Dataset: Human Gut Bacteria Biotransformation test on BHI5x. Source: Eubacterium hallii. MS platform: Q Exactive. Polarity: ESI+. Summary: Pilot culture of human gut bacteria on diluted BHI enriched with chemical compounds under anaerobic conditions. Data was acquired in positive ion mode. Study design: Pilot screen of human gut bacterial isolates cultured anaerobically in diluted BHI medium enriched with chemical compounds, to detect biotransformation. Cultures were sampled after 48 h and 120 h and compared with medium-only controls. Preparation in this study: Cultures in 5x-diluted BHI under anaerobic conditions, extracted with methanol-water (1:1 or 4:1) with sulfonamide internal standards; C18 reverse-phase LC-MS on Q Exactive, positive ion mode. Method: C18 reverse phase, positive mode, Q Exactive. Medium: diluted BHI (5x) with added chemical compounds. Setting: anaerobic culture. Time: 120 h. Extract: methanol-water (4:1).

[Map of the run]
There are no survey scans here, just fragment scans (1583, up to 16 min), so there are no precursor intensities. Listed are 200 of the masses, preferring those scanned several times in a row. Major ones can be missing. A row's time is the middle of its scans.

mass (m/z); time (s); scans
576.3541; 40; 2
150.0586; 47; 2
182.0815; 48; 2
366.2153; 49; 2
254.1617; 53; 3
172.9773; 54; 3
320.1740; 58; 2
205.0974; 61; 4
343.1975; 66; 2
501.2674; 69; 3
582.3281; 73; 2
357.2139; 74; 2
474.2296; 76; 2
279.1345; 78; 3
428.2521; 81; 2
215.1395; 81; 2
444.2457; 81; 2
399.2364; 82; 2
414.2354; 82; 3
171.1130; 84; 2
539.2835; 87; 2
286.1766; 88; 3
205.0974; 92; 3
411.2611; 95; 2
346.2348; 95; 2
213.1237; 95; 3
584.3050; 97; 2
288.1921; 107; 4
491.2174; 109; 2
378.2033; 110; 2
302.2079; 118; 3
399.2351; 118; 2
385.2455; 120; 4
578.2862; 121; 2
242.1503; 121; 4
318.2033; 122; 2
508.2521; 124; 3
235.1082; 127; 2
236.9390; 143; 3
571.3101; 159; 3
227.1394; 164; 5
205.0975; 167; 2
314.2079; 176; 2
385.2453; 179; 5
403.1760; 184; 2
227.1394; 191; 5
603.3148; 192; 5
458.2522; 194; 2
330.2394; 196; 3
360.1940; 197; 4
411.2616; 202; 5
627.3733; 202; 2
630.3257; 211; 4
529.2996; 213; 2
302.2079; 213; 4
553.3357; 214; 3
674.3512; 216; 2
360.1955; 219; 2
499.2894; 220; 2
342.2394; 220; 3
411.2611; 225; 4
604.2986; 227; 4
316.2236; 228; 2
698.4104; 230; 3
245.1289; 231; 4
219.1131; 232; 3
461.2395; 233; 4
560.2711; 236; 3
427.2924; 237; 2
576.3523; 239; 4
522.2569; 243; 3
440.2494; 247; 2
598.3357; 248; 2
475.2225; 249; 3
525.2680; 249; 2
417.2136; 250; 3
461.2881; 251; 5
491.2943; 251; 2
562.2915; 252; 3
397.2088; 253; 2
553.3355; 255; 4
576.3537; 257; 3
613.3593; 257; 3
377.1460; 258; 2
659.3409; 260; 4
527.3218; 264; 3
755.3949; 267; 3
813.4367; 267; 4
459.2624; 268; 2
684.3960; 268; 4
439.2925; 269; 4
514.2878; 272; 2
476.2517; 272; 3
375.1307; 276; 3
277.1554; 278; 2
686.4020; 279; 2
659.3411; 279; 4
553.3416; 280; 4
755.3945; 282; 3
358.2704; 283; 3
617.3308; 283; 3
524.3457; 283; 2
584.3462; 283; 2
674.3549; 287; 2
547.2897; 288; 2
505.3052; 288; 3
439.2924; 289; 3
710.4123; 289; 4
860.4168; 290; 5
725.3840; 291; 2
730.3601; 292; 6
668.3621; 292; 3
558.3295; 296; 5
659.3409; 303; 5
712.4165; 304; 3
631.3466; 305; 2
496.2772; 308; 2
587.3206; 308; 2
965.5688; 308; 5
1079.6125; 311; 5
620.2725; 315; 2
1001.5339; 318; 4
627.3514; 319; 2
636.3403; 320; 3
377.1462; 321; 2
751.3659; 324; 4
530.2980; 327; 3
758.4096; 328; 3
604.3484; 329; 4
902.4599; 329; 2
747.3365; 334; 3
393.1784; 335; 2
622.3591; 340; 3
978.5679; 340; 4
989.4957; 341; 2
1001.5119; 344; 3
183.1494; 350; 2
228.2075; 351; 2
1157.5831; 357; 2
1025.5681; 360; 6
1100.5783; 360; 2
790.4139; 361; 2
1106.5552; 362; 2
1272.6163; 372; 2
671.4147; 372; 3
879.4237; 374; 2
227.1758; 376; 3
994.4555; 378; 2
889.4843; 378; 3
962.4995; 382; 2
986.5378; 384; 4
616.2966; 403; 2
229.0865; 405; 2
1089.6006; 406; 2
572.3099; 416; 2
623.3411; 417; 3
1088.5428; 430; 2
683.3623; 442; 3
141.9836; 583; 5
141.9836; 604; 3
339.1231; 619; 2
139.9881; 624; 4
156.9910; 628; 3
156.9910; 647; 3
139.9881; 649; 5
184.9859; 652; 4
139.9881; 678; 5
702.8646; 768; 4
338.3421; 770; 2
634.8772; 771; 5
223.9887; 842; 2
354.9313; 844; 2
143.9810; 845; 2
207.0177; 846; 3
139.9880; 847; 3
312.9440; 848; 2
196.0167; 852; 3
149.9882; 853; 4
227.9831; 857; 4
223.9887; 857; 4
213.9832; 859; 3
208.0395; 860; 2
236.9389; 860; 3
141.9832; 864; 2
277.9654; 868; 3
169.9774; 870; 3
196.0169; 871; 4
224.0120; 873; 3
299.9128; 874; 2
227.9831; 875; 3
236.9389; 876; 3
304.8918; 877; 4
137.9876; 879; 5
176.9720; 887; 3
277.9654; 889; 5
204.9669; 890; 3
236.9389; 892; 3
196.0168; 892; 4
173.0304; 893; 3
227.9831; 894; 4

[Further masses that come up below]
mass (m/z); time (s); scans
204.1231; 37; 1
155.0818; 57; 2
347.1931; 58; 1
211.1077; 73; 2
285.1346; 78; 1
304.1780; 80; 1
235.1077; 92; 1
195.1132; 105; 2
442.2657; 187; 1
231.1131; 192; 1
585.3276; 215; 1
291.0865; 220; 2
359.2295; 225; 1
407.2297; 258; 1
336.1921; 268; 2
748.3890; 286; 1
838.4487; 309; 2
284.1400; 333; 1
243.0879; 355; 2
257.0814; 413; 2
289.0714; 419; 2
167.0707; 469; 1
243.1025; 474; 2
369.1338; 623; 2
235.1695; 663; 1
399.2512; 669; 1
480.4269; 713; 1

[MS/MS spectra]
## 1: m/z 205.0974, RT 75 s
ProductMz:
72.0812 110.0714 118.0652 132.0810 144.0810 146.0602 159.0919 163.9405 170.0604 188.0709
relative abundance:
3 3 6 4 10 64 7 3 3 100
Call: [M+H]+ of Tryptophan (C11H12N2O2); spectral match. NC(Cc1c[nH]c2ccccc12)C(=O)O The spectrum does not separate it from O=C(O)CNCc1c[nH]c2ccccc12.
Fragment ions: 188.0709 C11H10NO2+ loss of NH3; 170.0604 C11H8NO+ loss of H2O + NH3; 159.0919 C10H11N2+ loss of CH2O2; 146.0602 C9H8NO+ loss of C2H5NO; 144.0810 C10H10N+ loss of CH3NO2; 132.0810 C9H10N+ loss of C2H3NO2; 118.0652 C8H8N+ loss of C3H5NO2

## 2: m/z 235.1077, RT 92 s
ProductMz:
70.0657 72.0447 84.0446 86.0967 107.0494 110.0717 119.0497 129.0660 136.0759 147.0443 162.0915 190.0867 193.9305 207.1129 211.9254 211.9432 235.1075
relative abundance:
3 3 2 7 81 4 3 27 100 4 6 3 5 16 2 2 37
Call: [M+H]+ of C12H14N2O3; a weak lead is cyclo(L-Tyr-Ala), CC1NC(=O)C(Cc2ccc(O)cc2)NC1=O or something close to it. Class: Carboxylic acids and derivatives.
Fragment ions: 235.1075 precursor; 207.1129 C11H15N2O2+ loss of CO; 162.0915 C10H12NO+ loss of C2H3NO2; 136.0759 C8H10NO+ loss of C4H5NO2; 129.0660 C5H9N2O2+ loss of C7H6O; 107.0494 C7H7O+ loss of C5H8N2O2

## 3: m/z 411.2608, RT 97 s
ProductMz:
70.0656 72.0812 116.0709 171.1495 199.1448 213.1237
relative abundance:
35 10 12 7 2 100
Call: Likely CC(C)C(N)C(=O)NC(C(=O)N1CCCC1C(=O)N1CCCC1C(=O)O)C(C)C or a close isomer (C20H34N4O5, [M+H]+).
Fragment ions: 213.1237 C10H17N2O3+ loss of C10H18N2O2; 171.1495 C9H19N2O+; 116.0709 C5H10NO2+; 72.0812 C4H10N+; 70.0656 C4H8N+

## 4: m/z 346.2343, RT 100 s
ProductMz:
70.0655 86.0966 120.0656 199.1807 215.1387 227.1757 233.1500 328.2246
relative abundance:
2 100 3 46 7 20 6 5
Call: [M+H]+ of C16H31N3O5; a weak lead is Leu-Leu-Thr, CC(C)CC(N)C(=O)NC(CC(C)C)C(=O)NC(C(=O)O)C(C)O or something close to it.
Fragment ions: 328.2246 C16H30N3O4+ loss of H2O; 233.1500 C10H21N2O4+ loss of C6H11NO; 227.1757 C12H23N2O2+ loss of C4H9NO3; 215.1387 C10H19N2O3+ loss of C6H13NO2; 199.1807 C11H23N2O+ loss of C5H9NO4; 86.0966 C5H12N+

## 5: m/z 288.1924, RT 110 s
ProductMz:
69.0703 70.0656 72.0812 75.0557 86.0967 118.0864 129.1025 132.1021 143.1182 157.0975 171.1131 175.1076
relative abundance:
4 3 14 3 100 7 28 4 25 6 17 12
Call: [M+H]+ of C13H25N3O4; a weak lead is Ile-Gly-Val, CCC(C)C(N)C(=O)NCC(=O)NC(C(=O)O)C(C)C or something close to it. Class: Polypeptides.
Fragment ions: 175.1076 C7H15N2O3+ loss of C6H11NO; 171.1131 C8H15N2O2+ loss of C5H11NO2; 157.0975 C7H13N2O2+ loss of C6H13NO2; 143.1182 C7H15N2O+ loss of C6H11NO3; 132.1021 C6H14NO2+ loss of C7H12N2O2; 129.1025 C6H13N2O+ loss of C7H13NO3; 118.0864 C5H12NO2+ loss of C8H14N2O2; 86.0967 C5H12N+; 72.0812 C4H10N+; 69.0703 C5H9+

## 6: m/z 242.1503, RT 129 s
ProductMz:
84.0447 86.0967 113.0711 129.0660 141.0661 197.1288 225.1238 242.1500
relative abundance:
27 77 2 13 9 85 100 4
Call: [M+H]+ of C11H19N3O3; a weak lead is CC(C)CC1NC(=O)C(CCC(N)=O)NC1=O or something close to it. Class: Carboxylic acids and derivatives.
Fragment ions: 242.1500 precursor; 225.1238 C11H17N2O3+ loss of NH3; 197.1288 C10H17N2O2+ loss of CH3NO; 141.0661 C6H9N2O2+ loss of C5H11NO; 129.0660 C5H9N2O2+ loss of C6H11NO; 86.0967 C5H12N+ loss of C6H8N2O3; 84.0447 C4H6NO+ loss of C7H14N2O2

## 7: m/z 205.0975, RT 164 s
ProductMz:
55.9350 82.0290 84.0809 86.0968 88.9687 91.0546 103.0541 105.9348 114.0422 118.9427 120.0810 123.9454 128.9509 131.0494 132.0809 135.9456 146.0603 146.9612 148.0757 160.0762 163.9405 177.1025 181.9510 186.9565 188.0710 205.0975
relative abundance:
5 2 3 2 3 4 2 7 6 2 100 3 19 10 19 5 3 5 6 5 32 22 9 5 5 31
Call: [M+H]+ of C11H12N2O2; a weak lead is O=C1CNC(=O)C(Cc2ccccc2)N1 or something close to it. Class: Carboxylic acids and derivatives.
Fragment ions: 205.0975 precursor; 188.0710 C11H10NO2+ loss of NH3; 177.1025 C10H13N2O+ loss of CO; 160.0762 C10H10NO+ loss of CH3NO; 148.0757 C9H10NO+ loss of C2H3NO; 132.0809 C9H10N+ loss of C2H3NO2; 131.0494 C9H7O+ loss of C2H6N2O; 120.0810 C8H10N+ loss of C3H3NO2

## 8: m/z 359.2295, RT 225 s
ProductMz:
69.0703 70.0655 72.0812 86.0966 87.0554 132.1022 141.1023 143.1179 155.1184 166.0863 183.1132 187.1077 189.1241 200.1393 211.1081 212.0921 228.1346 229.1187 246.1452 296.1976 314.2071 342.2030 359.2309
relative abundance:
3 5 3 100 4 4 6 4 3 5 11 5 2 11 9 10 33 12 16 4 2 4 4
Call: [M+H]+ of C16H30N4O5; a weak lead is Leu-Asn-Ile, CCC(C)C(NC(=O)C(CC(N)=O)NC(=O)C(N)CC(C)C)C(=O)O or something close to it.
Fragment ions: 359.2309 precursor; 296.1976 C15H26N3O3+ loss of CH5NO2; 246.1452 C10H20N3O4+ loss of C6H11NO; 229.1187 C10H17N2O4+ loss of C6H14N2O; 228.1346 C10H18N3O3+ loss of C6H13NO2; 212.0921 C10H14NO4+ loss of C6H17N3O; 211.1081 C10H15N2O3+ loss of C6H16N2O2; 200.1393 C9H18N3O2+ loss of C7H13NO3; 187.1077 C8H15N2O3+ loss of C8H16N2O2; 183.1132 C9H15N2O2+ loss of C7H16N2O3; 166.0863 C9H12NO2+ loss of C7H19N3O3; 143.1179 C7H15N2O+; 141.1023 C7H13N2O+; 132.1022 C6H14NO2+; 87.0554 C3H7N2O+; 86.0966 C5H12N+; 70.0655 C4H8N+
Candidates for C16H30N4O5 [M+H]+, with the chance of each: Leu-Asn-Ile, CCC(C)C(NC(=O)C(CC(N)=O)NC(=O)C(N)CC(C)C)C(=O)O, p=17%; Ile-Asn-Ile, CCC(C)C(N)C(=O)NC(CC(N)=O)C(=O)NC(C(=O)O)C(C)CC, p=12%; Ile-Asn-Leu, CCC(C)C(N)C(=O)NC(CC(N)=O)C(=O)NC(CC(C)C)C(=O)O, p=7%; Leu-Asn-Leu, CC(C)CC(N)C(=O)NC(CC(N)=O)C(=O)NC(CC(C)C)C(=O)O, p=6%; not listed, p=58%

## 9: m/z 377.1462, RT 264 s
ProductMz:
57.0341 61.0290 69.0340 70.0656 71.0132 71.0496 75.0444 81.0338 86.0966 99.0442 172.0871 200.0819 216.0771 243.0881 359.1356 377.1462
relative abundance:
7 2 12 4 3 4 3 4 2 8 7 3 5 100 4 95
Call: [M+H]+ of Riboflavin (C17H20N4O6); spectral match. Cc1cc2nc3c(O)nc(=O)nc-3n(CC(O)C(O)C(O)CO)c2cc1C.
Fragment ions: 377.1462 precursor; 359.1356 C17H19N4O5+ loss of H2O; 243.0881 C12H11N4O2+ (piece *n1c2nc(=O)nc(O)c-2nc2cc(C)c(C)cc21); 216.0771 C11H10N3O2+ loss of C6H11NO4; 200.0819 C11H10N3O+ loss of C6H11NO5; 172.0871 C10H10N3+; 99.0442 C5H7O2+; 81.0338 C5H5O+; 75.0444 C3H7O2+; 71.0496 C4H7O+; 71.0132 C3H3O2+; 69.0340 C4H5O+; 61.0290 C2H5O2+; 57.0341 C3H5O+

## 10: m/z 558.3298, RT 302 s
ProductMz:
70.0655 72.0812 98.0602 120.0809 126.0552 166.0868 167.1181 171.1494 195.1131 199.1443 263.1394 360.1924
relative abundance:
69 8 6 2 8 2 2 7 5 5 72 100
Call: Likely CC(C)C(N)C(=O)NC(C(=O)N1CCCC1C(=O)N1CCCC1C(=O)NC(Cc1ccccc1)C(=O)O)C(C)C or a close isomer (C29H43N5O6, [M+H]+). Class: Polypeptides.
Fragment ions: 360.1924 C19H26N3O4+ loss of C10H18N2O2; 263.1394 C14H19N2O3+; 199.1443 C10H19N2O2+; 195.1131 C10H15N2O2+; 171.1494 C9H19N2O+; 126.0552 C6H8NO2+; 98.0602 C5H8NO+; 72.0812 C4H10N+; 70.0655 C4H8N+

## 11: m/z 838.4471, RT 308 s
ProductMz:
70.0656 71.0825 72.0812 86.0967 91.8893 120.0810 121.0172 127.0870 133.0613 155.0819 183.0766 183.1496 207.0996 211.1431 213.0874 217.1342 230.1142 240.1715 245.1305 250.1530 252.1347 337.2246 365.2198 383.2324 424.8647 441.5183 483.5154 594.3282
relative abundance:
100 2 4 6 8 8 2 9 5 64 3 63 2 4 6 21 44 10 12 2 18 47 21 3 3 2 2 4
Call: [M+H]+ of C41H59N9O10; a weak lead is CCC(C)C(NC(=O)C1CCCN1C(=O)CNC(=O)C1CCCN1C(=O)C(Cc1ccccc1)NC(=O)C1CCCN1)C(=O)N1CCCC1C(=O)NC(CC(N)=O)C(=O)O or something close to it.
Fragment ions: 337.2246 C17H29N4O3+; 252.1347 C12H18N3O3+; 240.1715 C12H22N3O2+; 230.1142 C9H16N3O4+; 217.1342 C13H17N2O+; 213.0874 C9H13N2O4+; 183.1496 C10H19N2O+; 155.0819 C7H11N2O2+; 133.0613 C4H9N2O3+; 127.0870 C6H11N2O+; 120.0810 C8H10N+; 86.0967 C5H12N+; 70.0656 C4H8N+
Candidates for C41H59N9O10 [M+H]+, with the chance of each: CCC(C)C(NC(=O)C1CCCN1C(=O)CNC(=O)C1CCCN1C(=O)C(Cc1ccccc1)NC(=O)C1CCCN1)C(=O)N1CCCC1C(=O)NC(CC(N)=O)C(=O)O, p=42%; CC(C)CC(NC(=O)C1CCCN1C(=O)CNC(=O)C1CCCN1C(=O)C(Cc1ccccc1)NC(=O)C1CCCN1)C(=O)N1CCCC1C(=O)NC(CC(N)=O)C(=O)O (in silico), p=3%; not listed, p=55%

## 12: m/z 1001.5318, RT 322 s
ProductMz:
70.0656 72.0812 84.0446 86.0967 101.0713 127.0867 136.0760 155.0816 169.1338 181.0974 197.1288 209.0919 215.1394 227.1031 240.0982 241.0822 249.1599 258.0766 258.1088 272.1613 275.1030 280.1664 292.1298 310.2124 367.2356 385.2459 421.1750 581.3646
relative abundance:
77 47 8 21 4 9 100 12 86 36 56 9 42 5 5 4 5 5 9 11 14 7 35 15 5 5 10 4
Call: Likely CC(C)CC(NC(=O)C(NC(=O)C1CCCN1C(=O)C(CCC(=O)O)NC(=O)C(CCC(N)=O)NC(=O)C(N)Cc1ccc(O)cc1)C(C)C)C(=O)NCC(=O)N1CCCC1C(=O)NC(C(=O)O)C(C)C or a close isomer (C47H72N10O14, [M+H]+). Class: Carboxylic acids and derivatives.
Fragment ions: 310.2124 C16H28N3O3+; 292.1298 C14H18N3O4+; 280.1664 C14H22N3O3+; 275.1030 C14H15N2O4+; 258.1088 C10H16N3O5+; 258.0766 C14H12NO4+; 249.1599 C14H21N2O2+; 241.0822 C10H13N2O5+; 240.0982 C10H14N3O4+; 227.1031 C10H15N2O4+; 215.1394 C10H19N2O3+; 209.0919 C10H13N2O3+; 197.1288 C10H17N2O2+; 181.0974 C9H13N2O2+; 169.1338 C9H17N2O+; 155.0816 C7H11N2O2+; 136.0760 C8H10NO+; 127.0867 C6H11N2O+; 101.0713 C4H9N2O+; 86.0967 C5H12N+; 84.0446 C4H6NO+; 72.0812 C4H10N+; 70.0656 C4H8N+

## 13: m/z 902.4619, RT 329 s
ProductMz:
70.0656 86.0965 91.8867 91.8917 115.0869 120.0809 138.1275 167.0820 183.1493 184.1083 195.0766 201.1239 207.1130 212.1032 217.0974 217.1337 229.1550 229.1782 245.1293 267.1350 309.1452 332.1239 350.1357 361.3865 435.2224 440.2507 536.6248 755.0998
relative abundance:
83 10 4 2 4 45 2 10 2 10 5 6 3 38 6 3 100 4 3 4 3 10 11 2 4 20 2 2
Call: [M+H]+ of C42H63N9O13; a weak lead is CCC(C)C(NC(=O)C1CCCN1C(=O)C(CC(N)=O)NC(=O)C1CCCN1C(=O)C(NC(=O)C(CC(=O)O)NC(=O)C(CO)NC(=O)C(N)Cc1ccccc1)C(C)CC)C(=O)O or something close to it. Class: Peptidomimetics.
Fragment ions: 332.1239 C16H18N3O5+; 229.1550 C11H21N2O3+; 217.0974 C12H13N2O2+; 212.1032 C9H14N3O3+; 201.1239 C9H17N2O3+; 195.0766 C9H11N2O3+; 184.1083 C8H14N3O2+; 167.0820 C8H11N2O2+; 120.0809 C8H10N+; 86.0965 C5H12N+; 70.0656 C4H8N+
Candidates for C42H63N9O13 [M+H]+, with the chance of each: CCC(C)C(NC(=O)C1CCCN1C(=O)C(CC(N)=O)NC(=O)C1CCCN1C(=O)C(NC(=O)C(CC(=O)O)NC(=O)C(CO)NC(=O)C(N)Cc1ccccc1)C(C)CC)C(=O)O, p=28%; CCC(C)C(NC(=O)C(CC(=O)O)NC(=O)C(CO)NC(=O)C(N)Cc1ccccc1)C(=O)N1CCCC1C(=O)NC(CC(N)=O)C(=O)N1CCCC1C(=O)NC(CC(C)C)C(=O)O (in silico), p=3%; not listed, p=69%

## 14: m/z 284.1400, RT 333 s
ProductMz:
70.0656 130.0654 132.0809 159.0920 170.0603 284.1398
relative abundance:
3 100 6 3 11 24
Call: Level 2: cyclo(L-Trp-L-Pro) | C16H17N3O2 | [M+H]+ | O=C1NC(Cc2c[nH]c3ccccc23)C(=O)N2CCCC12. Belongs to Organic acids and derivatives / Carboxylic acids and derivatives.
Fragment ions: 284.1398 precursor; 170.0603 C11H8NO+ loss of C5H10N2O; 159.0920 C10H11N2+ tryptophan immonium; 132.0809 C9H10N+ (piece *Cc1c[nH]c2ccccc12); 130.0654 C9H8N+ indolylmethyl (quinolinium); 70.0656 C4H8N+ pyrrolinium (proline/pyrrolidine immonium)

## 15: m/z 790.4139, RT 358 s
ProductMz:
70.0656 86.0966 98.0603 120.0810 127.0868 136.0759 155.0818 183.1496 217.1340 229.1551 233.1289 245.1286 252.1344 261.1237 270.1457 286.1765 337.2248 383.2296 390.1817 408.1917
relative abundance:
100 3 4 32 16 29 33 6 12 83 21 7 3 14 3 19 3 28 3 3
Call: [M+H]+ of C41H55N7O9; a weak lead is CCC(C)C(NC(=O)C1CCCN1C(=O)CNC(=O)C1CCCN1C(=O)C(Cc1ccccc1)NC(=O)C1CCCN1C(=O)C(N)Cc1ccc(O)cc1)C(=O)O or something close to it.
Fragment ions: 383.2296 C18H31N4O5+; 286.1765 C13H24N3O4+; 261.1237 C14H17N2O3+; 245.1286 C14H17N2O2+; 233.1289 C13H17N2O2+; 229.1551 C11H21N2O3+; 217.1340 C13H17N2O+; 183.1496 C10H19N2O+; 155.0818 C7H11N2O2+; 136.0759 C8H10NO+; 127.0868 C6H11N2O+; 120.0810 C8H10N+; 70.0656 C4H8N+

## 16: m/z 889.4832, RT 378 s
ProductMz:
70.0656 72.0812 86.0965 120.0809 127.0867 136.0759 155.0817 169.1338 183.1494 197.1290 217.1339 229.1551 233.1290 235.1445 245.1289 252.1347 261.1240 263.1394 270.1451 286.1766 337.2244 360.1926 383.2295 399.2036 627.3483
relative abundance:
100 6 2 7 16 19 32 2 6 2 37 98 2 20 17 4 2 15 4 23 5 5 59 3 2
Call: [M+H]+ of C46H64N8O10; a weak lead is CCC(C)C(NC(=O)C1CCCN1C(=O)CNC(=O)C1CCCN1C(=O)C(Cc1ccccc1)NC(=O)C1CCCN1C(=O)C(Cc1ccc(O)cc1)NC(=O)C(N)C(C)C)C(=O)O or something close to it. Class: Carboxylic acids and derivatives.
Fragment ions: 383.2295 C18H31N4O5+; 337.2244 C17H29N4O3+; 286.1766 C13H24N3O4+; 263.1394 C14H19N2O3+; 252.1347 C12H18N3O3+; 245.1289 C14H17N2O2+; 235.1445 C13H19N2O2+; 229.1551 C11H21N2O3+; 217.1339 C13H17N2O+; 183.1494 C10H19N2O+; 155.0817 C7H11N2O2+; 136.0759 C8H10NO+; 127.0867 C6H11N2O+; 120.0809 C8H10N+; 72.0812 C4H10N+; 70.0656 C4H8N+
Candidates for C46H64N8O10 [M+H]+, with the chance of each: CCC(C)C(NC(=O)C1CCCN1C(=O)CNC(=O)C1CCCN1C(=O)C(Cc1ccccc1)NC(=O)C1CCCN1C(=O)C(Cc1ccc(O)cc1)NC(=O)C(N)C(C)C)C(=O)O, p=23%; CCC(C)C(NC(=O)C1CCCN1C(=O)CNC(=O)C1CCCN1C(=O)C(Cc1ccccc1)NC(=O)C1CCCN1C(=O)C(NC(=O)C(N)Cc1ccc(O)cc1)C(C)C)C(=O)O (in silico), p=3%; not listed, p=74%

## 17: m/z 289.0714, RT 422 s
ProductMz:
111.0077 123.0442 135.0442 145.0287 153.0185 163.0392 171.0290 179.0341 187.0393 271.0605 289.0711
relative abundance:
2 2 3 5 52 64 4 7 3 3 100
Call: Likely Eriodictyol, O=C1CC(c2ccc(O)c(O)c2)Oc2cc(O)cc(O)c21 or a close isomer (C15H12O6, [M+H]+). Class: Linear 1,3-diarylpropanoids.
Fragment ions: 289.0711 precursor; 271.0605 C15H11O5+ loss of H2O; 187.0393 C11H7O3+ loss of C4H6O3; 179.0341 C9H7O4+ loss of C6H6O2; 171.0290 C7H7O5+ loss of C8H6O; 163.0392 C9H7O3+ loss of C6H6O3; 153.0185 C7H5O4+ loss of C8H8O2; 145.0287 C9H5O2+ loss of C6H8O4; 135.0442 C8H7O2+ loss of C7H6O4
Candidates for C15H12O6 [M+H]+, with the chance of each: Eriodictyol, O=C1CC(c2ccc(O)c(O)c2)Oc2cc(O)cc(O)c21, p=47%; 2',3,4,4',6'-pentahydroxychalcone, O=C(C=Cc1ccc(O)c(O)c1)c1c(O)cc(O)cc1O, p=22%; not listed, p=31%

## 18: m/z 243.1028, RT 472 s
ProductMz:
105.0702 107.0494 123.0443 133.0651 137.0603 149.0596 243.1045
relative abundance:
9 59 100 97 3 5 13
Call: Putatively Equol (C15H14O3, [M+H]+): c1cc(C2COc3cc(O)ccc3C2)ccc1O.
Fragment ions: 243.1045 precursor; 149.0596 C9H9O2+ (piece *C1COc2cc(O)ccc2C1); 137.0603 C8H9O2+ loss of C7H6O; 133.0651 C9H9O+ loss of C6H6O2; 123.0443 C7H7O2+ loss of C8H8O; 107.0494 C7H7O+ hydroxybenzyl; 105.0702 C8H9+ loss of C7H6O3

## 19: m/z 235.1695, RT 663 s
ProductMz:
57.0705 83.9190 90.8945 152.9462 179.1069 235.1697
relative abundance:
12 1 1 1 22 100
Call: [M+H]+ of C15H22O2; best candidate, uncertain: 3,5-Ditert-butyl-4-hydroxybenzaldehyde, CC(C)(C)c1cc(C=O)cc(C(C)(C)C)c1O.
Fragment ions: 235.1697 precursor; 179.1069 C11H15O2+ loss of C4H8; 57.0705 C4H9+ loss of C11H14O2
Candidates for C15H22O2 [M+H]+, with the chance of each: 3,5-Ditert-butyl-4-hydroxybenzaldehyde, CC(C)(C)c1cc(C=O)cc(C(C)(C)C)c1O, p=69%; 3,5-Di-tert-butylsalicylaldehyde, CC(C)(C)c1cc(C=O)c(O)c(C(C)(C)C)c1, p=19%; 3,5-Di-tert-butylbenzoic acid, CC(C)(C)c1cc(C(=O)O)cc(C(C)(C)C)c1, p=3%; not listed, p=9%

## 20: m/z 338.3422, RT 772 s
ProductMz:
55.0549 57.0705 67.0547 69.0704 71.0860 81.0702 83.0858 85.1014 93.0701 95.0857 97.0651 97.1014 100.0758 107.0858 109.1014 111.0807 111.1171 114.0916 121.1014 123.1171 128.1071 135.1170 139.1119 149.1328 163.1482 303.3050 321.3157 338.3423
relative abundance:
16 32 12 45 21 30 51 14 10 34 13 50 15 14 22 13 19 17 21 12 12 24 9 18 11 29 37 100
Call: FA 22:1 amide, C22H43NO, [M+H]+ (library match).
Fragment ions: 338.3423 precursor; 321.3157 C22H41O+ loss of NH3; 303.3050 C22H39+ loss of H2O + NH3; 163.1482 C12H19+; 149.1328 C11H17+; 139.1119 C9H15O+ loss of C13H29N; 135.1170 C10H15+; 128.1071 C7H14NO+; 123.1171 C9H15+; 121.1014 C9H13+; 114.0916 C6H12NO+; 111.1171 C8H15+; 111.0807 C7H11O+; 109.1014 C8H13+; 107.0858 C8H11+; 100.0758 C5H10NO+; 97.1014 C7H13+; 97.0651 C6H9O+; 95.0857 C7H11+; 93.0701 C7H9+; 85.1014 C6H13+; 83.0858 C6H11+; 81.0702 C6H9+; 71.0860 C5H11+; 69.0704 C5H9+; 67.0547 C5H7+; 57.0705 C4H9+; 55.0549 C4H7+

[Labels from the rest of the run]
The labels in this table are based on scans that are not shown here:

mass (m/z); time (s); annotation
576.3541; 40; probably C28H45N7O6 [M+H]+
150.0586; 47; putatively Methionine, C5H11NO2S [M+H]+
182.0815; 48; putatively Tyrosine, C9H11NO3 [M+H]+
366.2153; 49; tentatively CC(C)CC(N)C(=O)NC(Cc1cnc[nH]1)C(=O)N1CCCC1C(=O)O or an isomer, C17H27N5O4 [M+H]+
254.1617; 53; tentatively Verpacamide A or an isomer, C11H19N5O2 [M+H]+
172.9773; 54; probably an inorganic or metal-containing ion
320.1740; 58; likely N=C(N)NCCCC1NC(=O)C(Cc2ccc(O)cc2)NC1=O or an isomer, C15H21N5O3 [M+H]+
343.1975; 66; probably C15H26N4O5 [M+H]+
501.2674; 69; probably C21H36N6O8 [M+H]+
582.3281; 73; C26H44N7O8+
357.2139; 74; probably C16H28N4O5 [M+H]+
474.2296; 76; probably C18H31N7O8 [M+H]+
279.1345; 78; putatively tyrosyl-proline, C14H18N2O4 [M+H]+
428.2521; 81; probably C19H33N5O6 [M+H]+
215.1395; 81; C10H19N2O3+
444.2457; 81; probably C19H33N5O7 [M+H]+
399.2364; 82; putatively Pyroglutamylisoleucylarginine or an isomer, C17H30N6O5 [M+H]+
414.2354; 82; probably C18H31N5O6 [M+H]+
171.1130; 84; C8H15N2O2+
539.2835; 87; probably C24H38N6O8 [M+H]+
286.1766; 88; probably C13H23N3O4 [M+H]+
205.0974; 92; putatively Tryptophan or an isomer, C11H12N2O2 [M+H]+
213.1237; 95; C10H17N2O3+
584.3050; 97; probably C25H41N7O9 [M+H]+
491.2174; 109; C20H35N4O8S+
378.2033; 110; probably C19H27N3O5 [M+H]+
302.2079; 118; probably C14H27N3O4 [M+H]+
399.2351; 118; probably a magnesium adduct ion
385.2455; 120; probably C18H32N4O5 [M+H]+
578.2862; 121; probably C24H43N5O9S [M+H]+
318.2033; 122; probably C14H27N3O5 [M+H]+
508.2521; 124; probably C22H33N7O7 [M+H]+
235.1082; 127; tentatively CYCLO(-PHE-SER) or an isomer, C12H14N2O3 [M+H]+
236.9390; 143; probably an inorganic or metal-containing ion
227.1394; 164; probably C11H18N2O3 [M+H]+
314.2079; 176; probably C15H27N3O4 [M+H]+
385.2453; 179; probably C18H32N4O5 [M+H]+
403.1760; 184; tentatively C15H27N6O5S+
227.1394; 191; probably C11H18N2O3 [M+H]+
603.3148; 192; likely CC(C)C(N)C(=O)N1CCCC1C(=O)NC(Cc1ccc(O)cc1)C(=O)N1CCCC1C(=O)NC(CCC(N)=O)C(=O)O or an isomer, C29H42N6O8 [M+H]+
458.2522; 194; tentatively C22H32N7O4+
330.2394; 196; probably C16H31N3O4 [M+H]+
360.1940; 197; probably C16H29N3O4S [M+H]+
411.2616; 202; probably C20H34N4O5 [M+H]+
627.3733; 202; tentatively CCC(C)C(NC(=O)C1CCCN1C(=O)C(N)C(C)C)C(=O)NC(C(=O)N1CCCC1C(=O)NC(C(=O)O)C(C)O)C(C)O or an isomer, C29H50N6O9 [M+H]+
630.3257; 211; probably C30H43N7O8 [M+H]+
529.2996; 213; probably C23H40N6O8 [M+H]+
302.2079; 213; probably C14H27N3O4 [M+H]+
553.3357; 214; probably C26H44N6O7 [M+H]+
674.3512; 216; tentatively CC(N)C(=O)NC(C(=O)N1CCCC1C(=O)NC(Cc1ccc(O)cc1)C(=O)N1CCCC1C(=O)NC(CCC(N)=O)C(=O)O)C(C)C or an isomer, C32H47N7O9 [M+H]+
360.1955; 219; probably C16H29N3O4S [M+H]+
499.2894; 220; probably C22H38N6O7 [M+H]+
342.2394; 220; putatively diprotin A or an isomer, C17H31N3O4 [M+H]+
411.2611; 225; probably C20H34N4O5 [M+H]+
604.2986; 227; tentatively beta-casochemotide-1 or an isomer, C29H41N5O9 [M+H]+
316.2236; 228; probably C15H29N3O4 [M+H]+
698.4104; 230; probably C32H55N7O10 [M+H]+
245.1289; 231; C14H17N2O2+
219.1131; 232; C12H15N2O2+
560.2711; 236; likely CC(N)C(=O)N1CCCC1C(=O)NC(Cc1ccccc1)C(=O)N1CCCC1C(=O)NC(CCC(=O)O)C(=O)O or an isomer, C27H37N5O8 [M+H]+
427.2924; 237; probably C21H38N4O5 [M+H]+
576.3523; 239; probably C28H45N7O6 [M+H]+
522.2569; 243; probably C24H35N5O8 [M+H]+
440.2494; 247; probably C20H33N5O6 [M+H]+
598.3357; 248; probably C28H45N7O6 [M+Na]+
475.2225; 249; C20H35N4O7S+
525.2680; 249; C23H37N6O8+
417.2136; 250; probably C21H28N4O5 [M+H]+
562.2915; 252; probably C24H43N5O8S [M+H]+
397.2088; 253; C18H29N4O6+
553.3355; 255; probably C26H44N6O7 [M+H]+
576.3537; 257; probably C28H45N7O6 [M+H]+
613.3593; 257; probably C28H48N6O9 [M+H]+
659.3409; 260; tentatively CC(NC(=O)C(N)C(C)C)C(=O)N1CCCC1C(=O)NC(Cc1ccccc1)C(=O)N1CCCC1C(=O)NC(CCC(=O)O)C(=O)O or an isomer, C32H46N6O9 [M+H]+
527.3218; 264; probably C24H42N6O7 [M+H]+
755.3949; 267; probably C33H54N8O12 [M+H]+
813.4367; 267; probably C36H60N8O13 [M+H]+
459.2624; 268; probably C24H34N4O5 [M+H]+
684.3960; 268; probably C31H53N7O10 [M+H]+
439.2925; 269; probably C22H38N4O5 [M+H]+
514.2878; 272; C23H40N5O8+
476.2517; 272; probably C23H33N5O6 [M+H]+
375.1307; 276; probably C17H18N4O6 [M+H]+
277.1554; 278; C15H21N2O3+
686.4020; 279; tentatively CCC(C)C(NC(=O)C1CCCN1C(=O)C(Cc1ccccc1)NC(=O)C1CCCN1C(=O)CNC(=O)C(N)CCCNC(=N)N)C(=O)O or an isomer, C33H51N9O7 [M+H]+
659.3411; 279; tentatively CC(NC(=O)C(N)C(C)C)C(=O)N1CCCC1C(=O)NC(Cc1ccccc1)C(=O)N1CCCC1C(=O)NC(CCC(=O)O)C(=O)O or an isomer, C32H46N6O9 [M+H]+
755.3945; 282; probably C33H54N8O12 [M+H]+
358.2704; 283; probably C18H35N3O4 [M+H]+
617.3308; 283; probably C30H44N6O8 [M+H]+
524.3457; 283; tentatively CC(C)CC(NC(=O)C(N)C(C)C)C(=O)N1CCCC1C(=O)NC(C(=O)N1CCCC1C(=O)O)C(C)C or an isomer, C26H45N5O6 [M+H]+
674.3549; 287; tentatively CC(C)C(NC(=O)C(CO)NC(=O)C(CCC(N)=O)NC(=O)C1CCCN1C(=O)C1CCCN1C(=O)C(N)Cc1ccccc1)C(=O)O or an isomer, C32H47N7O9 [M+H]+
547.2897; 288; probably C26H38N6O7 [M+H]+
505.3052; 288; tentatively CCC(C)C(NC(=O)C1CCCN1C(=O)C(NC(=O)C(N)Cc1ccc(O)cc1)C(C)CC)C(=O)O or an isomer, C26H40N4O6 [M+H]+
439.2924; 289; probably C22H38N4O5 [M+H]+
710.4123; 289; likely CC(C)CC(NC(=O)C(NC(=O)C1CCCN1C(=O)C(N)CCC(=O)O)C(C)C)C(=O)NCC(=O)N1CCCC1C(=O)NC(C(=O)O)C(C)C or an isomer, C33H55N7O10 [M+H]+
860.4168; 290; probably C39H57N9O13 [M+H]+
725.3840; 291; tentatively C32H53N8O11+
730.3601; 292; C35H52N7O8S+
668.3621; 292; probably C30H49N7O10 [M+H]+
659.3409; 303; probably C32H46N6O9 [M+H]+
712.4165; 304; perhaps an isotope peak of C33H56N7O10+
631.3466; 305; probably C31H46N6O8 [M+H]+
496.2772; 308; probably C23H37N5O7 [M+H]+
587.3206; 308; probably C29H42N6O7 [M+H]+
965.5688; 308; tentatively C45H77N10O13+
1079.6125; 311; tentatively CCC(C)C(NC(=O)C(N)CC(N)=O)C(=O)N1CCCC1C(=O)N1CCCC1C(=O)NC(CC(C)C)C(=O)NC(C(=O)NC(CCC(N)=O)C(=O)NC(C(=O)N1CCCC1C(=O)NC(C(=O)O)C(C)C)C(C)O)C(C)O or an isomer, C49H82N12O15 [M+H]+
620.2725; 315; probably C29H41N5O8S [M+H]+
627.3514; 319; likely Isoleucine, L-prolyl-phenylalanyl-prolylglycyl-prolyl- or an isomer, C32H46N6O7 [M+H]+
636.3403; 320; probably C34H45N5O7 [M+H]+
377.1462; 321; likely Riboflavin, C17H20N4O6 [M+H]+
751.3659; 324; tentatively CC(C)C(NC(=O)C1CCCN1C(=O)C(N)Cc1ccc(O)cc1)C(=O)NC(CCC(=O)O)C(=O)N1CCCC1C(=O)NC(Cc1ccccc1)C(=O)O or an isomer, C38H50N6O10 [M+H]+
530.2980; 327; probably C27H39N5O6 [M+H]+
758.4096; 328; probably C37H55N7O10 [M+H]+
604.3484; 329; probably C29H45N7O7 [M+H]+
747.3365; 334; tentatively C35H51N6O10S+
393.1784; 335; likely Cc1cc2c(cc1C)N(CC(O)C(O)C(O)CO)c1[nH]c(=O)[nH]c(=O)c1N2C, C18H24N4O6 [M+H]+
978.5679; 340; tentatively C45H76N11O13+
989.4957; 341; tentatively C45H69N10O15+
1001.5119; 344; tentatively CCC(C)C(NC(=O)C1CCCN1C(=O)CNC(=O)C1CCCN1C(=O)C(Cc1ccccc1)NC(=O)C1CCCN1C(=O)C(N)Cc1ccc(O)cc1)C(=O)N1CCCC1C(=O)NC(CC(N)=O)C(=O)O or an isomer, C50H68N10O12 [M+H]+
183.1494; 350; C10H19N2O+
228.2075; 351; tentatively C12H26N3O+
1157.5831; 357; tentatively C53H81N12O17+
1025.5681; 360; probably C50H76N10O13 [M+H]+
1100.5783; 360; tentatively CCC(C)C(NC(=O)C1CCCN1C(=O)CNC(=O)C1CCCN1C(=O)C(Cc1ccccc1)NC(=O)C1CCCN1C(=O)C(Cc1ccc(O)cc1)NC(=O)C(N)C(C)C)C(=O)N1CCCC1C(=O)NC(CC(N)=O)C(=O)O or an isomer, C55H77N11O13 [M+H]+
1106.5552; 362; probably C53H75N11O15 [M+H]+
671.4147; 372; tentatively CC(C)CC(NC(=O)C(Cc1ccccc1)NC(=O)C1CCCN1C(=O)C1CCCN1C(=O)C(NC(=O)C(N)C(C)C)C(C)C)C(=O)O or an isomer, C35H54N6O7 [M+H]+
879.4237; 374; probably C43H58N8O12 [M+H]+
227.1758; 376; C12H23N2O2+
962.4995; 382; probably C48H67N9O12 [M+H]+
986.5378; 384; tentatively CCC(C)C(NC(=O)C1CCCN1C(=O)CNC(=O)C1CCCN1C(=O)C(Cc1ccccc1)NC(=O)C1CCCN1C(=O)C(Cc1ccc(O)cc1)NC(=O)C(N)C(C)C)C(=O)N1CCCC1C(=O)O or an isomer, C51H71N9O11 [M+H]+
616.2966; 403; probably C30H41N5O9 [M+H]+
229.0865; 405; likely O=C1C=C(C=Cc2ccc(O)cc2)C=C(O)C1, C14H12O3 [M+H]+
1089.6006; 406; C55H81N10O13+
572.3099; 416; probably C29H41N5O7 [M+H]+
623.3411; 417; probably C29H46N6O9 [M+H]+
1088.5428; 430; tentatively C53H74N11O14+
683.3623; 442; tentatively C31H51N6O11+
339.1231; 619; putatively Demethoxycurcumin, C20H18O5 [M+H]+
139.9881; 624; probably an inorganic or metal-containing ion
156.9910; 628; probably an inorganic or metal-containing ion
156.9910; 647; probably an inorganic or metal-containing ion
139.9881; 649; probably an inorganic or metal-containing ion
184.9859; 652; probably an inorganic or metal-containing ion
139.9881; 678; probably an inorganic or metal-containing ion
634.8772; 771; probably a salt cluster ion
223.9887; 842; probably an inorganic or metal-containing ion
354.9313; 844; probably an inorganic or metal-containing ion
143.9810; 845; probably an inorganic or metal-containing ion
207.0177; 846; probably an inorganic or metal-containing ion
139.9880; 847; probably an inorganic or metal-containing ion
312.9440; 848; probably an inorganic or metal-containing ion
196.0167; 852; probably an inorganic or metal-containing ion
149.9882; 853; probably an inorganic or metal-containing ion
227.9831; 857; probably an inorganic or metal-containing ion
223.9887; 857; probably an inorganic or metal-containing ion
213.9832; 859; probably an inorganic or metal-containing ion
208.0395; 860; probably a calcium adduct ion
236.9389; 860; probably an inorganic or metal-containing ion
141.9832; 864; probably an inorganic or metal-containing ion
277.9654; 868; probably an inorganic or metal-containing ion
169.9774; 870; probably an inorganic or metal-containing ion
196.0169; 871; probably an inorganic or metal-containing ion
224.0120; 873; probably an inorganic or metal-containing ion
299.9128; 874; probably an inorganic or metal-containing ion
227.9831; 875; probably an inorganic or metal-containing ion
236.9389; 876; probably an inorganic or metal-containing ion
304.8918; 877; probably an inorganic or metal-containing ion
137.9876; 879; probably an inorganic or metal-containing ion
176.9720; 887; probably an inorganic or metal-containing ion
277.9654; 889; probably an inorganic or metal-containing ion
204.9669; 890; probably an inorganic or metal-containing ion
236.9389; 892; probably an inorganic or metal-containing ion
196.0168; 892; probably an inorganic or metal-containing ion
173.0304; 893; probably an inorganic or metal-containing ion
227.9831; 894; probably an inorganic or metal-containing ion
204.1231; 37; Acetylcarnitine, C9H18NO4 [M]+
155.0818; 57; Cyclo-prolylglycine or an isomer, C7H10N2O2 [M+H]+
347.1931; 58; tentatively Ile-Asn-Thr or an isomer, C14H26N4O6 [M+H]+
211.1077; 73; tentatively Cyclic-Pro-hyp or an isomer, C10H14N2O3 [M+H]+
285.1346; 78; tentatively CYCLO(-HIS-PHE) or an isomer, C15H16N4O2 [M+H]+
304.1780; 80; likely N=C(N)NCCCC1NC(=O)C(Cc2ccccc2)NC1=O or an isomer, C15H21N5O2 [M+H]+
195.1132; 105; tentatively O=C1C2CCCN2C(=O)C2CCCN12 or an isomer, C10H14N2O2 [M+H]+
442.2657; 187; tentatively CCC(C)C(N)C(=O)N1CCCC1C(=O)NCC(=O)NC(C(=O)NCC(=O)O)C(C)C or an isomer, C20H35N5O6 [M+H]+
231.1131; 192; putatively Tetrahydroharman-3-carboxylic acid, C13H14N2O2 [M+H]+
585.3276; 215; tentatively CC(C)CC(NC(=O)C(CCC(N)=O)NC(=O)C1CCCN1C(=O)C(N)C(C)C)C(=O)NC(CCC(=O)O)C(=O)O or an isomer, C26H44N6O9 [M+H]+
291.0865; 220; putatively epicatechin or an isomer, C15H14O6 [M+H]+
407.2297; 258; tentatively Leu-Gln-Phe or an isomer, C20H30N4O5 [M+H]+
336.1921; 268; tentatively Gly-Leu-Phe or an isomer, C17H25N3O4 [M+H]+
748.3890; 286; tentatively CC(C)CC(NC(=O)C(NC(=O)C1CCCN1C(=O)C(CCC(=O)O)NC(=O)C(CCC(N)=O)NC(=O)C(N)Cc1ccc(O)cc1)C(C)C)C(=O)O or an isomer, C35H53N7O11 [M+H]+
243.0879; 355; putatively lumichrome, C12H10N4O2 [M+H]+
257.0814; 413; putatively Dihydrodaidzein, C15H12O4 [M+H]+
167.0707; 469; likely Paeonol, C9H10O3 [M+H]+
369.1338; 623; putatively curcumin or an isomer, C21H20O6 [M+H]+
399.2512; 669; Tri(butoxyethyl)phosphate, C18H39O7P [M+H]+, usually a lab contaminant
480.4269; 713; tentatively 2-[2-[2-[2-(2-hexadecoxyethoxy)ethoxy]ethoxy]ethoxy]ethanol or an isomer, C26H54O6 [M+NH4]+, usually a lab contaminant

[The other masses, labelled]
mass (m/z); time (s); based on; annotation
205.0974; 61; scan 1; putatively Tryptophan or an isomer, C11H12N2O2 [M+H]+
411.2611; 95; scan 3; likely CC(C)C(N)C(=O)NC(C(=O)N1CCCC1C(=O)N1CCCC1C(=O)O)C(C)C or an isomer, C20H34N4O5 [M+H]+
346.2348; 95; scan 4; tentatively Leu-Leu-Thr or an isomer, C16H31N3O5 [M+H]+
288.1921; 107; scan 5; tentatively Ile-Gly-Val or an isomer, C13H25N3O4 [M+H]+
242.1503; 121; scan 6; tentatively CC(C)CC1NC(=O)C(CCC(N)=O)NC1=O or an isomer, C11H19N3O3 [M+H]+
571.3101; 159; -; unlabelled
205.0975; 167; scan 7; tentatively O=C1CNC(=O)C(Cc2ccccc2)N1 or an isomer, C11H12N2O2 [M+H]+
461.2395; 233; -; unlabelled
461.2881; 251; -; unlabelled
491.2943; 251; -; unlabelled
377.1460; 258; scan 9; putatively Riboflavin, C17H20N4O6 [M+H]+
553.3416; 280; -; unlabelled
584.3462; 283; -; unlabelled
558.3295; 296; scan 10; likely CC(C)C(N)C(=O)NC(C(=O)N1CCCC1C(=O)N1CCCC1C(=O)NC(Cc1ccccc1)C(=O)O)C(C)C or an isomer, C29H43N5O6 [M+H]+
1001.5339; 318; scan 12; likely CC(C)CC(NC(=O)C(NC(=O)C1CCCN1C(=O)C(CCC(=O)O)NC(=O)C(CCC(N)=O)NC(=O)C(N)Cc1ccc(O)cc1)C(C)C)C(=O)NCC(=O)N1CCCC1C(=O)NC(C(=O)O)C(C)C or an isomer, C47H72N10O14 [M+H]+
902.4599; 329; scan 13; tentatively CCC(C)C(NC(=O)C1CCCN1C(=O)C(CC(N)=O)NC(=O)C1CCCN1C(=O)C(NC(=O)C(CC(=O)O)NC(=O)C(CO)NC(=O)C(N)Cc1ccccc1)C(C)CC)C(=O)O or an isomer, C42H63N9O13 [M+H]+
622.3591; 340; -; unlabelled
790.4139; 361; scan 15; tentatively CCC(C)C(NC(=O)C1CCCN1C(=O)CNC(=O)C1CCCN1C(=O)C(Cc1ccccc1)NC(=O)C1CCCN1C(=O)C(N)Cc1ccc(O)cc1)C(=O)O or an isomer, C41H55N7O9 [M+H]+
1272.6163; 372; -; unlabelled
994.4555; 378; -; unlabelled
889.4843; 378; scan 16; tentatively CCC(C)C(NC(=O)C1CCCN1C(=O)CNC(=O)C1CCCN1C(=O)C(Cc1ccccc1)NC(=O)C1CCCN1C(=O)C(Cc1ccc(O)cc1)NC(=O)C(N)C(C)C)C(=O)O or an isomer, C46H64N8O10 [M+H]+
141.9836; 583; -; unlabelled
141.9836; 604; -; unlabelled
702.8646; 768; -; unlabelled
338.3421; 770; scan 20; putatively FA 22:1 amide, C22H43NO [M+H]+, usually a lab contaminant
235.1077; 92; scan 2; tentatively cyclo(L-Tyr-Ala) or an isomer, C12H14N2O3 [M+H]+
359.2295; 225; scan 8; tentatively Leu-Asn-Ile or an isomer, C16H30N4O5 [M+H]+
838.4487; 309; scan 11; tentatively CCC(C)C(NC(=O)C1CCCN1C(=O)CNC(=O)C1CCCN1C(=O)C(Cc1ccccc1)NC(=O)C1CCCN1)C(=O)N1CCCC1C(=O)NC(CC(N)=O)C(=O)O or an isomer, C41H59N9O10 [M+H]+
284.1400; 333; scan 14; putatively cyclo(L-Trp-L-Pro), C16H17N3O2 [M+H]+
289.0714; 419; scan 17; likely Eriodictyol or an isomer, C15H12O6 [M+H]+
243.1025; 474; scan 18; putatively Equol, C15H14O3 [M+H]+
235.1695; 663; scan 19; tentatively 3,5-Ditert-butyl-4-hydroxybenzaldehyde, C15H22O2 [M+H]+, usually a lab contaminant

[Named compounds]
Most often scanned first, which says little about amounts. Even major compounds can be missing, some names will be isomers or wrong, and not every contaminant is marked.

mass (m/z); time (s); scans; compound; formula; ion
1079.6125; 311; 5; tentatively CCC(C)C(NC(=O)C(N)CC(N)=O)C(=O)N1CCCC1C(=O)N1CCCC1C(=O)NC(CC(C)C)C(=O)NC(C(=O)NC(CCC(N)=O)C(=O)NC(C(=O)N1CCCC1C(=O)NC(C(=O)O)C(C)C)C(C)O)C(C)O or an isomer; C49H82N12O15; [M+H]+
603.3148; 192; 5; likely CC(C)C(N)C(=O)N1CCCC1C(=O)NC(Cc1ccc(O)cc1)C(=O)N1CCCC1C(=O)NC(CCC(N)=O)C(=O)O or an isomer; C29H42N6O8; [M+H]+
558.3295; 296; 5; likely CC(C)C(N)C(=O)NC(C(=O)N1CCCC1C(=O)N1CCCC1C(=O)NC(Cc1ccccc1)C(=O)O)C(C)C or an isomer; C29H43N5O6; [M+H]+
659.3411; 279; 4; tentatively CC(NC(=O)C(N)C(C)C)C(=O)N1CCCC1C(=O)NC(Cc1ccccc1)C(=O)N1CCCC1C(=O)NC(CCC(=O)O)C(=O)O or an isomer; C32H46N6O9; [M+H]+
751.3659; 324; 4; tentatively CC(C)C(NC(=O)C1CCCN1C(=O)C(N)Cc1ccc(O)cc1)C(=O)NC(CCC(=O)O)C(=O)N1CCCC1C(=O)NC(Cc1ccccc1)C(=O)O or an isomer; C38H50N6O10; [M+H]+
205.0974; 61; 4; putatively Tryptophan or an isomer; C11H12N2O2; [M+H]+
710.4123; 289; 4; likely CC(C)CC(NC(=O)C(NC(=O)C1CCCN1C(=O)C(N)CCC(=O)O)C(C)C)C(=O)NCC(=O)N1CCCC1C(=O)NC(C(=O)O)C(C)C or an isomer; C33H55N7O10; [M+H]+
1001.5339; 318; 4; likely CC(C)CC(NC(=O)C(NC(=O)C1CCCN1C(=O)C(CCC(=O)O)NC(=O)C(CCC(N)=O)NC(=O)C(N)Cc1ccc(O)cc1)C(C)C)C(=O)NCC(=O)N1CCCC1C(=O)NC(C(=O)O)C(C)C or an isomer; C47H72N10O14; [M+H]+
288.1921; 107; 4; tentatively Ile-Gly-Val or an isomer; C13H25N3O4; [M+H]+
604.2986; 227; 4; tentatively beta-casochemotide-1 or an isomer; C29H41N5O9; [M+H]+
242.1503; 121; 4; tentatively CC(C)CC1NC(=O)C(CCC(N)=O)NC1=O or an isomer; C11H19N3O3; [M+H]+
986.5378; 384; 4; tentatively CCC(C)C(NC(=O)C1CCCN1C(=O)CNC(=O)C1CCCN1C(=O)C(Cc1ccccc1)NC(=O)C1CCCN1C(=O)C(Cc1ccc(O)cc1)NC(=O)C(N)C(C)C)C(=O)N1CCCC1C(=O)O or an isomer; C51H71N9O11; [M+H]+
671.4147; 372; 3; tentatively CC(C)CC(NC(=O)C(Cc1ccccc1)NC(=O)C1CCCN1C(=O)C1CCCN1C(=O)C(NC(=O)C(N)C(C)C)C(C)C)C(=O)O or an isomer; C35H54N6O7; [M+H]+
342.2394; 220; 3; putatively diprotin A or an isomer; C17H31N3O4; [M+H]+
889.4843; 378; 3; tentatively CCC(C)C(NC(=O)C1CCCN1C(=O)CNC(=O)C1CCCN1C(=O)C(Cc1ccccc1)NC(=O)C1CCCN1C(=O)C(Cc1ccc(O)cc1)NC(=O)C(N)C(C)C)C(=O)O or an isomer; C46H64N8O10; [M+H]+
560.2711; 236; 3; likely CC(N)C(=O)N1CCCC1C(=O)NC(Cc1ccccc1)C(=O)N1CCCC1C(=O)NC(CCC(=O)O)C(=O)O or an isomer; C27H37N5O8; [M+H]+
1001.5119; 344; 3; tentatively CCC(C)C(NC(=O)C1CCCN1C(=O)CNC(=O)C1CCCN1C(=O)C(Cc1ccccc1)NC(=O)C1CCCN1C(=O)C(N)Cc1ccc(O)cc1)C(=O)N1CCCC1C(=O)NC(CC(N)=O)C(=O)O or an isomer; C50H68N10O12; [M+H]+
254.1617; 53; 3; tentatively Verpacamide A or an isomer; C11H19N5O2; [M+H]+
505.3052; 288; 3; tentatively CCC(C)C(NC(=O)C1CCCN1C(=O)C(NC(=O)C(N)Cc1ccc(O)cc1)C(C)CC)C(=O)O or an isomer; C26H40N4O6; [M+H]+
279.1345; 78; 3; putatively tyrosyl-proline; C14H18N2O4; [M+H]+
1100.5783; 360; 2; tentatively CCC(C)C(NC(=O)C1CCCN1C(=O)CNC(=O)C1CCCN1C(=O)C(Cc1ccccc1)NC(=O)C1CCCN1C(=O)C(Cc1ccc(O)cc1)NC(=O)C(N)C(C)C)C(=O)N1CCCC1C(=O)NC(CC(N)=O)C(=O)O or an isomer; C55H77N11O13; [M+H]+
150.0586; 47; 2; putatively Methionine; C5H11NO2S; [M+H]+
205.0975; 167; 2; tentatively O=C1CNC(=O)C(Cc2ccccc2)N1 or an isomer; C11H12N2O2; [M+H]+
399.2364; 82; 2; putatively Pyroglutamylisoleucylarginine or an isomer; C17H30N6O5; [M+H]+
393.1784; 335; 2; likely Cc1cc2c(cc1C)N(CC(O)C(O)C(O)CO)c1[nH]c(=O)[nH]c(=O)c1N2C; C18H24N4O6; [M+H]+
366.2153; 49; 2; tentatively CC(C)CC(N)C(=O)NC(Cc1cnc[nH]1)C(=O)N1CCCC1C(=O)O or an isomer; C17H27N5O4; [M+H]+
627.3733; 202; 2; tentatively CCC(C)C(NC(=O)C1CCCN1C(=O)C(N)C(C)C)C(=O)NC(C(=O)N1CCCC1C(=O)NC(C(=O)O)C(C)O)C(C)O or an isomer; C29H50N6O9; [M+H]+
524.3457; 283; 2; tentatively CC(C)CC(NC(=O)C(N)C(C)C)C(=O)N1CCCC1C(=O)NC(C(=O)N1CCCC1C(=O)O)C(C)C or an isomer; C26H45N5O6; [M+H]+
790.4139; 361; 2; tentatively CCC(C)C(NC(=O)C1CCCN1C(=O)CNC(=O)C1CCCN1C(=O)C(Cc1ccccc1)NC(=O)C1CCCN1C(=O)C(N)Cc1ccc(O)cc1)C(=O)O or an isomer; C41H55N7O9; [M+H]+
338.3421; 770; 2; putatively FA 22:1 amide, usually a lab contaminant; C22H43NO; [M+H]+
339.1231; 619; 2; putatively Demethoxycurcumin; C20H18O5; [M+H]+
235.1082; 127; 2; tentatively CYCLO(-PHE-SER) or an isomer; C12H14N2O3; [M+H]+
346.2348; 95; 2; tentatively Leu-Leu-Thr or an isomer; C16H31N3O5; [M+H]+
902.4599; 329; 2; tentatively CCC(C)C(NC(=O)C1CCCN1C(=O)C(CC(N)=O)NC(=O)C1CCCN1C(=O)C(NC(=O)C(CC(=O)O)NC(=O)C(CO)NC(=O)C(N)Cc1ccccc1)C(C)CC)C(=O)O or an isomer; C42H63N9O13; [M+H]+
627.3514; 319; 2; likely Isoleucine, L-prolyl-phenylalanyl-prolylglycyl-prolyl- or an isomer; C32H46N6O7; [M+H]+
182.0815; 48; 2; putatively Tyrosine; C9H11NO3; [M+H]+
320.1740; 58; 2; likely N=C(N)NCCCC1NC(=O)C(Cc2ccc(O)cc2)NC1=O or an isomer; C15H21N5O3; [M+H]+
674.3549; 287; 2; tentatively CC(C)C(NC(=O)C(CO)NC(=O)C(CCC(N)=O)NC(=O)C1CCCN1C(=O)C1CCCN1C(=O)C(N)Cc1ccccc1)C(=O)O or an isomer; C32H47N7O9; [M+H]+
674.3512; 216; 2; tentatively CC(N)C(=O)NC(C(=O)N1CCCC1C(=O)NC(Cc1ccc(O)cc1)C(=O)N1CCCC1C(=O)NC(CCC(N)=O)C(=O)O)C(C)C or an isomer; C32H47N7O9; [M+H]+
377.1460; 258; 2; putatively Riboflavin; C17H20N4O6; [M+H]+
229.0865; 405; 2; likely O=C1C=C(C=Cc2ccc(O)cc2)C=C(O)C1; C14H12O3; [M+H]+
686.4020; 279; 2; tentatively CCC(C)C(NC(=O)C1CCCN1C(=O)C(Cc1ccccc1)NC(=O)C1CCCN1C(=O)CNC(=O)C(N)CCCNC(=N)N)C(=O)O or an isomer; C33H51N9O7; [M+H]+
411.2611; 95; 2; likely CC(C)C(N)C(=O)NC(C(=O)N1CCCC1C(=O)N1CCCC1C(=O)O)C(C)C or an isomer; C20H34N4O5; [M+H]+
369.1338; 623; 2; putatively curcumin or an isomer; C21H20O6; [M+H]+
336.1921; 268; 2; tentatively Gly-Leu-Phe or an isomer; C17H25N3O4; [M+H]+
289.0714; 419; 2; likely Eriodictyol or an isomer; C15H12O6; [M+H]+
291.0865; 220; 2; putatively epicatechin or an isomer; C15H14O6; [M+H]+
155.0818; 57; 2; Cyclo-prolylglycine or an isomer; C7H10N2O2; [M+H]+
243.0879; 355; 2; putatively lumichrome; C12H10N4O2; [M+H]+
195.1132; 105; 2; tentatively O=C1C2CCCN2C(=O)C2CCCN12 or an isomer; C10H14N2O2; [M+H]+
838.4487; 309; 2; tentatively CCC(C)C(NC(=O)C1CCCN1C(=O)CNC(=O)C1CCCN1C(=O)C(Cc1ccccc1)NC(=O)C1CCCN1)C(=O)N1CCCC1C(=O)NC(CC(N)=O)C(=O)O or an isomer; C41H59N9O10; [M+H]+
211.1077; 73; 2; tentatively Cyclic-Pro-hyp or an isomer; C10H14N2O3; [M+H]+
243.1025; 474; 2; putatively Equol; C15H14O3; [M+H]+
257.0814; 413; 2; putatively Dihydrodaidzein; C15H12O4; [M+H]+
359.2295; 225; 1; tentatively Leu-Asn-Ile or an isomer; C16H30N4O5; [M+H]+
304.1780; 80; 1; likely N=C(N)NCCCC1NC(=O)C(Cc2ccccc2)NC1=O or an isomer; C15H21N5O2; [M+H]+
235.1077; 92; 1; tentatively cyclo(L-Tyr-Ala) or an isomer; C12H14N2O3; [M+H]+
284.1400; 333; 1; putatively cyclo(L-Trp-L-Pro); C16H17N3O2; [M+H]+
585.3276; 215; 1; tentatively CC(C)CC(NC(=O)C(CCC(N)=O)NC(=O)C1CCCN1C(=O)C(N)C(C)C)C(=O)NC(CCC(=O)O)C(=O)O or an isomer; C26H44N6O9; [M+H]+
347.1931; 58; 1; tentatively Ile-Asn-Thr or an isomer; C14H26N4O6; [M+H]+
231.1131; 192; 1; putatively Tetrahydroharman-3-carboxylic acid; C13H14N2O2; [M+H]+
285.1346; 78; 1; tentatively CYCLO(-HIS-PHE) or an isomer; C15H16N4O2; [M+H]+
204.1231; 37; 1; Acetylcarnitine; C9H18NO4; [M]+
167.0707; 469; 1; likely Paeonol; C9H10O3; [M+H]+
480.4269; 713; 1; tentatively 2-[2-[2-[2-(2-hexadecoxyethoxy)ethoxy]ethoxy]ethoxy]ethanol or an isomer, usually a lab contaminant; C26H54O6; [M+NH4]+
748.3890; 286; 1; tentatively CC(C)CC(NC(=O)C(NC(=O)C1CCCN1C(=O)C(CCC(=O)O)NC(=O)C(CCC(N)=O)NC(=O)C(N)Cc1ccc(O)cc1)C(C)C)C(=O)O or an isomer; C35H53N7O11; [M+H]+
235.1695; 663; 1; tentatively 3,5-Ditert-butyl-4-hydroxybenzaldehyde, usually a lab contaminant; C15H22O2; [M+H]+
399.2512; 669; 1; Tri(butoxyethyl)phosphate, usually a lab contaminant; C18H39O7P; [M+H]+
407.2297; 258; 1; tentatively Leu-Gln-Phe or an isomer; C20H30N4O5; [M+H]+
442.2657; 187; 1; tentatively CCC(C)C(N)C(=O)N1CCCC1C(=O)NCC(=O)NC(C(=O)NCC(=O)O)C(C)C or an isomer; C20H35N5O6; [M+H]+